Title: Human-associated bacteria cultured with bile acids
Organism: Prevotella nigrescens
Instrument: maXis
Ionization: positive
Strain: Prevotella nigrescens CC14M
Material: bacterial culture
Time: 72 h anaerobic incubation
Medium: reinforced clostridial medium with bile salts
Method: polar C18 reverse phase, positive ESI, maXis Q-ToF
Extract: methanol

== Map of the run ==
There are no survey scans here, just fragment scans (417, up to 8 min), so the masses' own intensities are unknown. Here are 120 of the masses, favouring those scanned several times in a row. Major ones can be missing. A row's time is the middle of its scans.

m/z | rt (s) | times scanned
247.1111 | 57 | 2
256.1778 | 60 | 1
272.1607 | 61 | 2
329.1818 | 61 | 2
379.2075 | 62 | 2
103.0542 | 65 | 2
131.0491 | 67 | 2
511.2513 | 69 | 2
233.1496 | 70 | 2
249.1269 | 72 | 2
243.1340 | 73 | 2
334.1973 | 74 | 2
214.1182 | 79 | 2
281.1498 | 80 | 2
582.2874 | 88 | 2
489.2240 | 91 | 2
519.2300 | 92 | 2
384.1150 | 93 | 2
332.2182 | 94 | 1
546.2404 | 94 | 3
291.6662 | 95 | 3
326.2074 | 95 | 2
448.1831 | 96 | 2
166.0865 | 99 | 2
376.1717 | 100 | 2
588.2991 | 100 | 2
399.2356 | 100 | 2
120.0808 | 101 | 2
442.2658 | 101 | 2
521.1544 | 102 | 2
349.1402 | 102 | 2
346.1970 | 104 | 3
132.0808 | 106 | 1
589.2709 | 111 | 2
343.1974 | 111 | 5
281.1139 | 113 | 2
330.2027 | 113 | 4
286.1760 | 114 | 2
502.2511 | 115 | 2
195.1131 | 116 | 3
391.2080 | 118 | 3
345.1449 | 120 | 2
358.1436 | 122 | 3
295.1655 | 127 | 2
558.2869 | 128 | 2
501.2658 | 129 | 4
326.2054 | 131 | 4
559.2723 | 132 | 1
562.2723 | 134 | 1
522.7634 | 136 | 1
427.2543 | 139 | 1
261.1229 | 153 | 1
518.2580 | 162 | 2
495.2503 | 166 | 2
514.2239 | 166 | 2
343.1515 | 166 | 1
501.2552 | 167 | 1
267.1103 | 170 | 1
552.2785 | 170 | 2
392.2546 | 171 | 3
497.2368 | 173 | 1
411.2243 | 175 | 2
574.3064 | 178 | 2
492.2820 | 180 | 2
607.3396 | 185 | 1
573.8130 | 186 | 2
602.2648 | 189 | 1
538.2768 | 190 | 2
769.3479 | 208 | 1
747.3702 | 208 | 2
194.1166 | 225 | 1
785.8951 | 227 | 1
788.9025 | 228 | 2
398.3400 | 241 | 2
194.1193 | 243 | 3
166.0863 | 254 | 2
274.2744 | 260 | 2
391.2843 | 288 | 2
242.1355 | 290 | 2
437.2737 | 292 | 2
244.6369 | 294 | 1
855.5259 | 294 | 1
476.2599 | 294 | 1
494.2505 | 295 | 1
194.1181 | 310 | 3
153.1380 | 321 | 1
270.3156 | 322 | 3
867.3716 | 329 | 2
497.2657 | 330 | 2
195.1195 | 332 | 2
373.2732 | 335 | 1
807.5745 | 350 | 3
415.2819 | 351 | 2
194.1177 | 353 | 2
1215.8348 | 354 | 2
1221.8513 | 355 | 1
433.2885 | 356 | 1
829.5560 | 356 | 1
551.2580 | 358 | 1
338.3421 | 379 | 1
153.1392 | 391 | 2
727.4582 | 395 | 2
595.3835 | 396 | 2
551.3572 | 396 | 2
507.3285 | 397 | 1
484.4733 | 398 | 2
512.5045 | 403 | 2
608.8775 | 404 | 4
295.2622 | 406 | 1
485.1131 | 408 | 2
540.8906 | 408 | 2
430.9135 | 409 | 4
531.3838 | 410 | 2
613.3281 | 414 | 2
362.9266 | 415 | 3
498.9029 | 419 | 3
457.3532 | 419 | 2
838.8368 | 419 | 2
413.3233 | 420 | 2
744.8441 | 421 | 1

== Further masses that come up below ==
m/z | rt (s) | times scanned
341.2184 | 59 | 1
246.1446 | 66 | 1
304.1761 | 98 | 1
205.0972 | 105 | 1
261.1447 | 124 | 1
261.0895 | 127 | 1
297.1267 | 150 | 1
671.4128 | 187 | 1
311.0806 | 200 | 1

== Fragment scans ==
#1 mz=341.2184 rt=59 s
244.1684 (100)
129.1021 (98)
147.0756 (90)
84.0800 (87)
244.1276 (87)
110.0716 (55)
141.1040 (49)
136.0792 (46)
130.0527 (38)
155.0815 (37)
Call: Likely prolylprolyllysine, NCCCCC(NC(=O)C1CCCN1C(=O)C1CCCN1)C(=O)O or a close isomer (C16H28N4O4, [M+H]+). A better scan would help confirm this. Confidence 0.71.
Fragment ions:
84.0800 C5H10N+
110.0716 C5H8N3+
129.1021 C6H13N2O+
130.0527 C8H6N2+•
147.0756 C5H11N2O3+
155.0815 C7H11N2O2+
244.1684 C14H20N4+•
Candidates for C16H28N4O4 [M+H]+, with the chance of each:
prolylprolyllysine, NCCCCC(NC(=O)C1CCCN1C(=O)C1CCCN1)C(=O)O, p=0.32
none of these, p=0.68

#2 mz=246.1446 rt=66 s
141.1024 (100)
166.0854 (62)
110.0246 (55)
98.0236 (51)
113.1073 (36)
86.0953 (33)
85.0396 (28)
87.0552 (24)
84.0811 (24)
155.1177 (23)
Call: Tentatively Asn-Leu, CC(C)CC(NC(=O)C(N)CC(N)=O)C(=O)O or a related isomer (C10H19N3O4, [M+H]+). Confidence 0.61. Class: Carboxylic acids and derivatives.
Fragment ions:
84.0811 C5H10N+
85.0396 C3H5N2O+
87.0552 C3H7N2O+
98.0236 C4H4NO2+
110.0246 C5H4NO2+
113.1073 C6H13N2+
141.1024 C7H13N2O+
155.1177 C8H15N2O+ (C2H5NO3 lost)
166.0854 C9H12NO2+

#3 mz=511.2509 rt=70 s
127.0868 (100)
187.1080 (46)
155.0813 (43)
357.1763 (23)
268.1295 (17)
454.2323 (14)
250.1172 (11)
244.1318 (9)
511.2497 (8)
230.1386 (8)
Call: Tentatively CC(NC(=O)C1CCCN1C(=O)CNC(=O)C1CC(O)CN1C(=O)C1CCCN1C(=O)CN)C(=O)O or a related isomer (C22H34N6O8, [M+H]+). Confidence 0.55. Class: Polypeptides.
Fragment ions:
127.0868 C6H11N2O+
155.0813 C7H11N2O2+
187.1080 C8H15N2O3+
268.1295 C12H18N3O4+
357.1763 C15H25N4O6+
454.2323 C20H32N5O7+ (C2H3NO lost)
511.2497 C22H35N6O8+ precursor

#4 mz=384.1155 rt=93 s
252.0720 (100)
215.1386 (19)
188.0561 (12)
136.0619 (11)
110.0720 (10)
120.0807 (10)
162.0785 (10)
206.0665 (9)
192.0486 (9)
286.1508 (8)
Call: Likely S-N6-succinyladenosine, O=C(O)CC(Nc1ncnc2c1ncn2C1OC(CO)C(O)C1O)C(=O)O (C14H17N5O8, [M+H]+). Confidence 0.87.
Fragment ions:
110.0720 C5H8N3+
120.0807 C8H10N+
136.0619 C5H6N5+ protonated adenine
252.0720 C9H10N5O4+ (*n1cnc2c(NC(CC(=O)O)C(=O)O)ncnc21)
Candidates for C14H17N5O8 [M+H]+, with the chance of each:
S-N6-succinyladenosine, O=C(O)CC(Nc1ncnc2c1ncn2C1OC(CO)C(O)C1O)C(=O)O, p=0.87
none of these, p=0.13

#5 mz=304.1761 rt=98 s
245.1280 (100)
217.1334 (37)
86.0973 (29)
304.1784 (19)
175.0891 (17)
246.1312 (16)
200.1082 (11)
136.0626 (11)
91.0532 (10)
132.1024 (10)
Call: Likely N=C(N)NCCCC1NC(=O)C(Cc2ccccc2)NC1=O or a close isomer (C15H21N5O2, [M+H]+). Confidence 0.74. Class: Carboxylic acids and derivatives.
Fragment ions:
86.0973 C5H12N+
91.0532 C7H7+
132.1024 C6H14NO2+
136.0626 C5H6N5+
217.1334 C13H17N2O+ (C2H5N3O lost)
245.1280 C14H17N2O2+ (CH5N3 lost)
304.1784 C15H22N5O2+ precursor

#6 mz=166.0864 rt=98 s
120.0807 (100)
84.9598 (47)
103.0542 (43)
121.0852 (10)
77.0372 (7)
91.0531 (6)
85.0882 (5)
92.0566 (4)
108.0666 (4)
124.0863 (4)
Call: Likely Phenylalanine, NC(Cc1ccccc1)C(=O)O (C9H11NO2, [M+H]+). Confidence 0.86.
Fragment ions:
103.0542 C8H7+ (CH5NO2 lost)
120.0807 C8H10N+ phenylalanine immonium
Candidates for C9H11NO2 [M+H]+, with the chance of each:
Phenylalanine, NC(Cc1ccccc1)C(=O)O, p=0.86
none of these, p=0.14

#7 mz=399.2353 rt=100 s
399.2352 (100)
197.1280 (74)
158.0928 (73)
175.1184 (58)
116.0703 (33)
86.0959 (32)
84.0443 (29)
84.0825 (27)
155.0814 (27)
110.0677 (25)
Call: Tentatively Pyroglutamylisoleucylarginine, CCC(C)C(NC(=O)C1CCC(=O)N1)C(=O)NC(CCCN=C(N)N)C(=O)O or a related isomer (C17H30N6O5, [M+H]+). Confidence 0.58.
Fragment ions:
84.0443 C4H6NO+
86.0959 C5H12N+
116.0703 C5H10NO2+
155.0814 C7H11N2O2+
158.0928 C6H12N3O2+
175.1184 C6H15N4O2+
197.1280 C10H17N2O2+
399.2352 C17H31N6O5+ precursor
Candidates for C17H30N6O5 [M+H]+, with the chance of each:
Pyroglutamylisoleucylarginine, CCC(C)C(NC(=O)C1CCC(=O)N1)C(=O)NC(CCCN=C(N)N)C(=O)O, p=0.15
CC(C)CC(NC(=O)C1CCC(=O)N1)C(=O)NC(CCCN=C(N)N)C(=O)O, p=0.06
none of these, p=0.79

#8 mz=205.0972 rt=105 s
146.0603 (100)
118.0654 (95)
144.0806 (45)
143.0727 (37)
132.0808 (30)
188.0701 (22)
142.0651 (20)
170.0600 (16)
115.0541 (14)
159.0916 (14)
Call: C11H12N2O2, seen as [M+H]+. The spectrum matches Tryptophan, NC(Cc1c[nH]c2ccccc12)C(=O)O (MSI level 2).
Fragment ions:
115.0541 C9H7+ (C2H6N2O2 lost)
118.0654 C8H8N+ (*c1c[nH]c2ccccc12)
132.0808 C9H10N+ (*Cc1c[nH]c2ccccc12)
142.0651 C10H8N+ (CH5NO2 lost)
143.0727 C10H9N+•
144.0806 C10H10N+ (CH3NO2 lost)
146.0603 C9H8NO+ (C2H5NO lost)
159.0916 C10H11N2+ tryptophan immonium
170.0600 C11H8NO+ (H2O + NH3 lost)
188.0701 C11H10NO2+ (NH3 lost)

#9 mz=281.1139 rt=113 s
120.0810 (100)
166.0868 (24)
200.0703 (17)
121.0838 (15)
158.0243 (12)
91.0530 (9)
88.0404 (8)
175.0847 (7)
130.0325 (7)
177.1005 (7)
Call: [M+H]+ of C13H16N2O5. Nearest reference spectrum Asp-Phe, NC(CC(=O)O)C(O)=NC(Cc1ccccc1)C(=O)O; the fit is partial, so an isomer is as likely.
Fragment ions:
120.0810 C8H10N+
166.0868 C9H12NO2+
200.0703 C12H10NO2+

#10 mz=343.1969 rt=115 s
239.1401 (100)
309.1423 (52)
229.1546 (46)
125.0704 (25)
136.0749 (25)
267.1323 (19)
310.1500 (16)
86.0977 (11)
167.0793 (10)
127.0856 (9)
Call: C15H27N4O5+; most likely C15H26N4O5 as [M+H]+. No structure assigned. Confidence 0.91.
Fragment ions:
125.0704 C6H9N2O+
127.0856 C6H11N2O+
136.0749 C8H10NO+
229.1546 C11H21N2O3+
239.1401 C12H19N2O3+
267.1323 C13H19N2O4+ (C2H8N2O lost)

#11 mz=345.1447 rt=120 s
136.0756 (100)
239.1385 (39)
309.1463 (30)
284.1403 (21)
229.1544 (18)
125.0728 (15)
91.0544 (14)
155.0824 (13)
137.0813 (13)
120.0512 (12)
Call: Tentatively Tyr-Tyr, NC(Cc1ccc(O)cc1)C(=O)NC(Cc1ccc(O)cc1)C(=O)O or a related isomer (C18H20N2O5, [M+H]+).

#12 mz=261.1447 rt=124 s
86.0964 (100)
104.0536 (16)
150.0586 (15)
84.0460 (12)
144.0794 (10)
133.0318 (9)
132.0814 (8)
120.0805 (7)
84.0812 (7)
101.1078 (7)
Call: Tentatively Isoleucylglutamate, CCC(C)C(N)C(=O)NC(CCC(=O)O)C(=O)O or a related isomer (C11H20N2O5, [M+H]+). Confidence 0.50.
Fragment ions:
84.0812 C5H10N+
86.0964 C5H12N+
101.1078 C5H13N2+
120.0805 C8H10N+
132.0814 C9H10N+

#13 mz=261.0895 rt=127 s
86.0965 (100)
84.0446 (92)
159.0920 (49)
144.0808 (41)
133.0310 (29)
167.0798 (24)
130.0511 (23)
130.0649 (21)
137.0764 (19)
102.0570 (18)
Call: Tentatively PyroGlu-Met, CSCCC(NC(=O)C1CCC(=O)N1)C(=O)O or a related isomer (C10H16N2O4S, [M+H]+). A better scan would help confirm this. Confidence 0.53.
Fragment ions:
84.0446 C4H6NO+
86.0965 C5H12N+
130.0649 C9H8N+
133.0310 C5H9O2S+
159.0920 C10H11N2+
Candidates for C10H16N2O4S [M+H]+, with the chance of each:
PyroGlu-Met, CSCCC(NC(=O)C1CCC(=O)N1)C(=O)O, p=0.11
none of these, p=0.89

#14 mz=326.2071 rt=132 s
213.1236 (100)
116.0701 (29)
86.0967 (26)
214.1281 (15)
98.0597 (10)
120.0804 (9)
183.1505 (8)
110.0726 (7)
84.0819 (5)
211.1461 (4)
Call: Tentatively Ile-Pro-Pro, CCC(C)C(N)C(=O)N1CCCC1C(=O)N1CCCC1C(=O)O or a related isomer (C16H27N3O4, [M+H]+). Confidence 0.51.
Fragment ions:
86.0967 C5H12N+
98.0597 C5H8NO+
116.0701 C5H10NO2+
120.0804 C8H10N+
213.1236 C10H17N2O3+
Candidates for C16H27N3O4 [M+H]+, with the chance of each:
Ile-Pro-Pro, CCC(C)C(N)C(=O)N1CCCC1C(=O)N1CCCC1C(=O)O, p=0.34
Leu-Pro-Pro, CC(C)CC(N)C(=O)N1CCCC1C(=O)N1CCCC1C(=O)O, p=0.30
none of these, p=0.36

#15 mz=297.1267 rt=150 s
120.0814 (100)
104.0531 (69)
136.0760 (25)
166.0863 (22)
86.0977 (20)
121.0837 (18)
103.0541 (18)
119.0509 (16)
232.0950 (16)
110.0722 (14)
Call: Likely H-Met-Phe-OH, CSCCC(N)C(=O)NC(Cc1ccccc1)C(=O)O or a close isomer (C14H20N2O3S, [M+H]+). Confidence 0.78. Class: Carboxylic acids and derivatives.
Fragment ions:
103.0541 C8H7+
104.0531 C4H10NS+
120.0814 C8H10N+
136.0760 C8H10NO+
166.0863 C9H12NO2+
Candidates for C14H20N2O3S [M+H]+, with the chance of each:
H-Met-Phe-OH, CSCCC(N)C(=O)NC(Cc1ccccc1)C(=O)O, p=0.45
none of these, p=0.55

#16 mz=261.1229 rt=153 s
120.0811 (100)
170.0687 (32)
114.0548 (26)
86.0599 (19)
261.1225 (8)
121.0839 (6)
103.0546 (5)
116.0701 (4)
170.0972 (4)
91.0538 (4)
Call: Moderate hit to cyclo(Phe-4-Hyp), O=C1NC(Cc2ccccc2)C(=O)N2CC(O)CC12; C14H16N2O3 as [M+H]+. The formula is firmer than the structure.
Fragment ions:
103.0546 C8H7+
114.0548 C5H8NO2+
120.0811 C8H10N+
170.0687 C7H10N2O3+•
261.1225 C14H17N2O3+ precursor

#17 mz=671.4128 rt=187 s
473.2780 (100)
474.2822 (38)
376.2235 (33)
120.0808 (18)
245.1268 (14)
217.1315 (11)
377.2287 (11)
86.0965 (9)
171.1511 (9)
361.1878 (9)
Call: Tentatively CC(C)CC(NC(=O)C(Cc1ccccc1)NC(=O)C1CCCN1C(=O)C1CCCN1C(=O)C(NC(=O)C(N)C(C)C)C(C)C)C(=O)O or a related isomer (C35H54N6O7, [M+H]+). Confidence 0.55. Class: Polypeptides.
Fragment ions:
86.0965 C5H12N+
120.0808 C8H10N+
361.1878 C18H25N4O4+
376.2235 C20H30N3O4+
473.2780 C25H37N4O5+

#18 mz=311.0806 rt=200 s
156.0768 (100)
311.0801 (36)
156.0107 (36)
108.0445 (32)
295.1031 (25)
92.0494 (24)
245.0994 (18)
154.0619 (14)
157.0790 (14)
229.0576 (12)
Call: Likely Sulfadimethoxine, COc1cc(NS(=O)(=O)c2ccc(N)cc2)nc(OC)n1 (C12H14N4O4S, [M+H]+). Confidence 0.78.
Fragment ions:
92.0494 C6H6N+ (*c1ccc(N)cc1)
108.0445 C6H6NO+
154.0619 C6H8N3O2+ (*Nc1cc(OC)nc(OC)n1)
156.0107 C6H6NO2S+ (*S(=O)(=O)c1ccc(N)cc1)
156.0768 C6H10N3O2+ (*Nc1cc(OC)nc(OC)n1)
311.0801 C12H15N4O4S+ precursor
Candidates for C12H14N4O4S [M+H]+, with the chance of each:
Sulfadimethoxine, COc1cc(NS(=O)(=O)c2ccc(N)cc2)nc(OC)n1, p=0.78
sulphamoprine, COc1cc(OC)nc(NS(=O)(=O)c2ccc(N)cc2)n1, p=0.10
Sulfadoxine, COc1ncnc(NS(=O)(=O)c2ccc(N)cc2)c1OC, p=0.07
none of these, p=0.05

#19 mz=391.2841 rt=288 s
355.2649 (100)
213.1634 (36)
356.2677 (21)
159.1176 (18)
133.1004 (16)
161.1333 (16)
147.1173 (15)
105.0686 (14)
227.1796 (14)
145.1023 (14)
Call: Putatively cholic acid (C24H40O5, [M+H-H2O]+): CC(CCC(=O)O)C1CCC2C3C(O)CC4CC(O)CCC4(C)C3CC(O)C12C Alternative with the same formula: CC(CCC(=O)O)C1CCC2(O)C3C(O)CC4CC(O)CCC4(C)C3CCC12C.
Fragment ions:
133.1004 C10H13+
147.1173 C11H15+
159.1176 C12H15+
161.1333 C12H17+
213.1634 C16H21+
227.1796 C17H23+
355.2649 C24H35O2+ (2 H2O lost)

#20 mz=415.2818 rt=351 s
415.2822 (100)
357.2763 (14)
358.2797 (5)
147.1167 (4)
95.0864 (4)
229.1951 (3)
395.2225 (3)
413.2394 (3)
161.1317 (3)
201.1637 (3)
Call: Likely ChenoDeoxyCholic acid, CC(CCC(=O)O)C1CCC2C3C(O)CC4CC(O)CCC4(C)C3CCC12C or a close isomer (C24H40O4, [M+Na]+). Confidence 0.88. Class: Steroids and steroid derivatives.
Fragment ions:
95.0864 C7H11+
147.1167 C11H15+
161.1317 C12H17+
201.1637 C15H21+
229.1951 C17H25+
357.2763 C22H38NaO2+ (C2H2O2 lost)
415.2822 C24H40NaO4+ precursor

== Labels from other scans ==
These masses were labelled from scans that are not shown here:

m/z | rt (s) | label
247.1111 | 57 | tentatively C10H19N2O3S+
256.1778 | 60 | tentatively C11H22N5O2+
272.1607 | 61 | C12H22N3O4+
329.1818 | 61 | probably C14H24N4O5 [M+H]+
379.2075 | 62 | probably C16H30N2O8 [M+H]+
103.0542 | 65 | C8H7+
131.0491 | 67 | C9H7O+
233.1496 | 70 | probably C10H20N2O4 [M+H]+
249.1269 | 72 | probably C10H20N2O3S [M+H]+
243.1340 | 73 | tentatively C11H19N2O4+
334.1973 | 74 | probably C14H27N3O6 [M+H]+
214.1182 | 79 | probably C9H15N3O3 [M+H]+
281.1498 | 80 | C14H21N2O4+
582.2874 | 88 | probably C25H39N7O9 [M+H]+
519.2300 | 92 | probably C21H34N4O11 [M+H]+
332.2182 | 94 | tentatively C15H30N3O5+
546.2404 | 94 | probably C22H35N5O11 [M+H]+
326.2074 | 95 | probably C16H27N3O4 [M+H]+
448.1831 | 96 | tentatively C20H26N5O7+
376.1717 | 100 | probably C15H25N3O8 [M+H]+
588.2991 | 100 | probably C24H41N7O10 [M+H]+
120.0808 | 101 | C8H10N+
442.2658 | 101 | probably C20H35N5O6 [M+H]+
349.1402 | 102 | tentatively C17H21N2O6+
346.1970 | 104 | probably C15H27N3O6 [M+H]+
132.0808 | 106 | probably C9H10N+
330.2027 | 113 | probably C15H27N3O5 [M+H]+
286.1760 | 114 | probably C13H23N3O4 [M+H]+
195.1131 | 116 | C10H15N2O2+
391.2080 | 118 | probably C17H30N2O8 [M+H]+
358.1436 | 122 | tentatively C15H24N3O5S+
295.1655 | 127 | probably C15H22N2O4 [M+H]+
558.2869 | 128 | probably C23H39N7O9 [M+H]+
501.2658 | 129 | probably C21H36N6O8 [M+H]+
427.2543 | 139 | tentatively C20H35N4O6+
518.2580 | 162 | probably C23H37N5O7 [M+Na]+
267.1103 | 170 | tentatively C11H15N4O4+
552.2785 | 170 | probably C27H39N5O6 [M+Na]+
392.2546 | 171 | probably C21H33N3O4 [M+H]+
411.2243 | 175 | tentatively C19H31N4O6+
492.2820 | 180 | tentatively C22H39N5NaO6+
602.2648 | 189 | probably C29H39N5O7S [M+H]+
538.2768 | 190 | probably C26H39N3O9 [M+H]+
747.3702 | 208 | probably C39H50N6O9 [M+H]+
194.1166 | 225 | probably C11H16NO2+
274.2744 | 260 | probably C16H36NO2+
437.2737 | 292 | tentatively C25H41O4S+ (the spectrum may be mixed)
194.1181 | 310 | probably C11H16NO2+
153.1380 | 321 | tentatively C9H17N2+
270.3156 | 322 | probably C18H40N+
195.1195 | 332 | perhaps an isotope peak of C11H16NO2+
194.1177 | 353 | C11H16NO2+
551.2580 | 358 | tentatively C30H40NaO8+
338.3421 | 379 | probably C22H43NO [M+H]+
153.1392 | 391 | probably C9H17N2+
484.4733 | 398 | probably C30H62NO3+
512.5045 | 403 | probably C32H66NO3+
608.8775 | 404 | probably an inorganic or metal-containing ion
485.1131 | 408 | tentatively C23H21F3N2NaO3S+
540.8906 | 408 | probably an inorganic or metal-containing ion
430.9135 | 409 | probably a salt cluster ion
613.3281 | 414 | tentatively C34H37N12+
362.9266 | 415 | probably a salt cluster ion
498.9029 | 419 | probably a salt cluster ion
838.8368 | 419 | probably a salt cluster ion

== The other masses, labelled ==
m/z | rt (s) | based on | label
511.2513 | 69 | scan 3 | tentatively CC(NC(=O)C1CCCN1C(=O)CNC(=O)C1CC(O)CN1C(=O)C1CCCN1C(=O)CN)C(=O)O or an isomer, C22H34N6O8 [M+H]+
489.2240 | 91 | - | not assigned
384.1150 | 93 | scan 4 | likely S-N6-succinyladenosine, C14H17N5O8 [M+H]+
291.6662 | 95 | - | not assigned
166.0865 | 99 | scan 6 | likely Phenylalanine, C9H11NO2 [M+H]+
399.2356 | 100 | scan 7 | tentatively Pyroglutamylisoleucylarginine or an isomer, C17H30N6O5 [M+H]+
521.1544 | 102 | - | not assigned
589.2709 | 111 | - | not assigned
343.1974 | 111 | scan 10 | probably C15H26N4O5 [M+H]+
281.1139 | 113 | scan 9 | tentatively Asp-Phe or an isomer, C13H16N2O5 [M+H]+
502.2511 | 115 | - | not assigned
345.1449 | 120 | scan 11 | tentatively Tyr-Tyr or an isomer, C18H20N2O5 [M+H]+
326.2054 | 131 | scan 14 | tentatively Ile-Pro-Pro or an isomer, C16H27N3O4 [M+H]+
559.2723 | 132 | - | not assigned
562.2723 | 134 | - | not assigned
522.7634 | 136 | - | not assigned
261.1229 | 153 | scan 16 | tentatively cyclo(Phe-4-Hyp) or an isomer, C14H16N2O3 [M+H]+
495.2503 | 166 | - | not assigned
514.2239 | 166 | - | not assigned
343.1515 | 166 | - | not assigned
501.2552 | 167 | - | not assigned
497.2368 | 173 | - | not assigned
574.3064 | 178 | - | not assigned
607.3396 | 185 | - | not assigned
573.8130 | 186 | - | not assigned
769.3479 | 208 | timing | probably [M+Na]+ of the molecule that gives 747.3702 (C39H50N6O9)
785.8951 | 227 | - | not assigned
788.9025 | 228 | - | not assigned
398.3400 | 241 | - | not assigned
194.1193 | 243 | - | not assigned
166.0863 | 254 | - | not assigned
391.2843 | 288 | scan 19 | putatively cholic acid or an isomer, C24H40O5 [M+H-H2O]+
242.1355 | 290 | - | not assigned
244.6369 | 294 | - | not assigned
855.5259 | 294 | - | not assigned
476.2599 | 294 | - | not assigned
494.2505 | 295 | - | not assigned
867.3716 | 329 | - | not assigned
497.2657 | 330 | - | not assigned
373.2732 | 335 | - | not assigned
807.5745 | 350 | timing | probably [2M+Na]+ of the molecule that gives 415.2819 (likely ChenoDeoxyCholic acid or an isomer)
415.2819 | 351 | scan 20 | likely ChenoDeoxyCholic acid or an isomer, C24H40O4 [M+Na]+
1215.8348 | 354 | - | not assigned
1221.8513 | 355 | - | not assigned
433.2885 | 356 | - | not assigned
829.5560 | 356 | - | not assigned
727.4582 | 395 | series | probably an ethoxylated polymer, in a series 44.026 Da apart in neutral mass
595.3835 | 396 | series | probably an ethoxylated polymer, in a series 44.026 Da apart in neutral mass
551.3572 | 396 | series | probably an ethoxylated polymer, in a series 44.026 Da apart in neutral mass
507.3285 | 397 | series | probably an ethoxylated polymer, in a series 44.026 Da apart in neutral mass
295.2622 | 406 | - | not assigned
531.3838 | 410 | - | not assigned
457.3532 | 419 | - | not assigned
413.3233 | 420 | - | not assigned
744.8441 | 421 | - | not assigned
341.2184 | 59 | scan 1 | likely prolylprolyllysine or an isomer, C16H28N4O4 [M+H]+
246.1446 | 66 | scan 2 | tentatively Asn-Leu or an isomer, C10H19N3O4 [M+H]+
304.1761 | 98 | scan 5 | likely N=C(N)NCCCC1NC(=O)C(Cc2ccccc2)NC1=O or an isomer, C15H21N5O2 [M+H]+
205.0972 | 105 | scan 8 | putatively Tryptophan, C11H12N2O2 [M+H]+
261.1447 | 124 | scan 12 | tentatively Isoleucylglutamate or an isomer, C11H20N2O5 [M+H]+
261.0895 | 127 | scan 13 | tentatively PyroGlu-Met or an isomer, C10H16N2O4S [M+H]+
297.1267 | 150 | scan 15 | likely H-Met-Phe-OH or an isomer, C14H20N2O3S [M+H]+
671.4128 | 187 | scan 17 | tentatively CC(C)CC(NC(=O)C(Cc1ccccc1)NC(=O)C1CCCN1C(=O)C1CCCN1C(=O)C(NC(=O)C(N)C(C)C)C(C)C)C(=O)O or an isomer, C35H54N6O7 [M+H]+
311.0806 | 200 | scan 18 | likely Sulfadimethoxine, C12H14N4O4S [M+H]+, often an added standard

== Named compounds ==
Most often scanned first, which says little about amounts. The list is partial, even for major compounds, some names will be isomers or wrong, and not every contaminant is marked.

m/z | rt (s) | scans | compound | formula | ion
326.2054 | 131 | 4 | tentatively Ile-Pro-Pro or an isomer | C16H27N3O4 | [M+H]+
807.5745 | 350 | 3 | likely ChenoDeoxyCholic acid or an isomer | C24H40O4 | probably [2M+Na]+
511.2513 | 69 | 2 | tentatively CC(NC(=O)C1CCCN1C(=O)CNC(=O)C1CC(O)CN1C(=O)C1CCCN1C(=O)CN)C(=O)O or an isomer | C22H34N6O8 | [M+H]+
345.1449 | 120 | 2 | tentatively Tyr-Tyr or an isomer | C18H20N2O5 | [M+H]+
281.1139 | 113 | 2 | tentatively Asp-Phe or an isomer | C13H16N2O5 | [M+H]+
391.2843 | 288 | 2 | putatively cholic acid or an isomer | C24H40O5 | [M+H-H2O]+
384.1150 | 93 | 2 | likely S-N6-succinyladenosine | C14H17N5O8 | [M+H]+
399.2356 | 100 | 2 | tentatively Pyroglutamylisoleucylarginine or an isomer | C17H30N6O5 | [M+H]+
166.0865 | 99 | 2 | likely Phenylalanine | C9H11NO2 | [M+H]+
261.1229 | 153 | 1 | tentatively cyclo(Phe-4-Hyp) or an isomer | C14H16N2O3 | [M+H]+
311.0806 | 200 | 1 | likely Sulfadimethoxine, often an added standard | C12H14N4O4S | [M+H]+
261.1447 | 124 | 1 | tentatively Isoleucylglutamate or an isomer | C11H20N2O5 | [M+H]+
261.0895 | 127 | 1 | tentatively PyroGlu-Met or an isomer | C10H16N2O4S | [M+H]+
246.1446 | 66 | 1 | tentatively Asn-Leu or an isomer | C10H19N3O4 | [M+H]+
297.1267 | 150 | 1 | likely H-Met-Phe-OH or an isomer | C14H20N2O3S | [M+H]+
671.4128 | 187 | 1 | tentatively CC(C)CC(NC(=O)C(Cc1ccccc1)NC(=O)C1CCCN1C(=O)C1CCCN1C(=O)C(NC(=O)C(N)C(C)C)C(C)C)C(=O)O or an isomer | C35H54N6O7 | [M+H]+
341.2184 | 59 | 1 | likely prolylprolyllysine or an isomer | C16H28N4O4 | [M+H]+
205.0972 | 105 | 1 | putatively Tryptophan | C11H12N2O2 | [M+H]+
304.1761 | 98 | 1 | likely N=C(N)NCCCC1NC(=O)C(Cc2ccccc2)NC1=O or an isomer | C15H21N5O2 | [M+H]+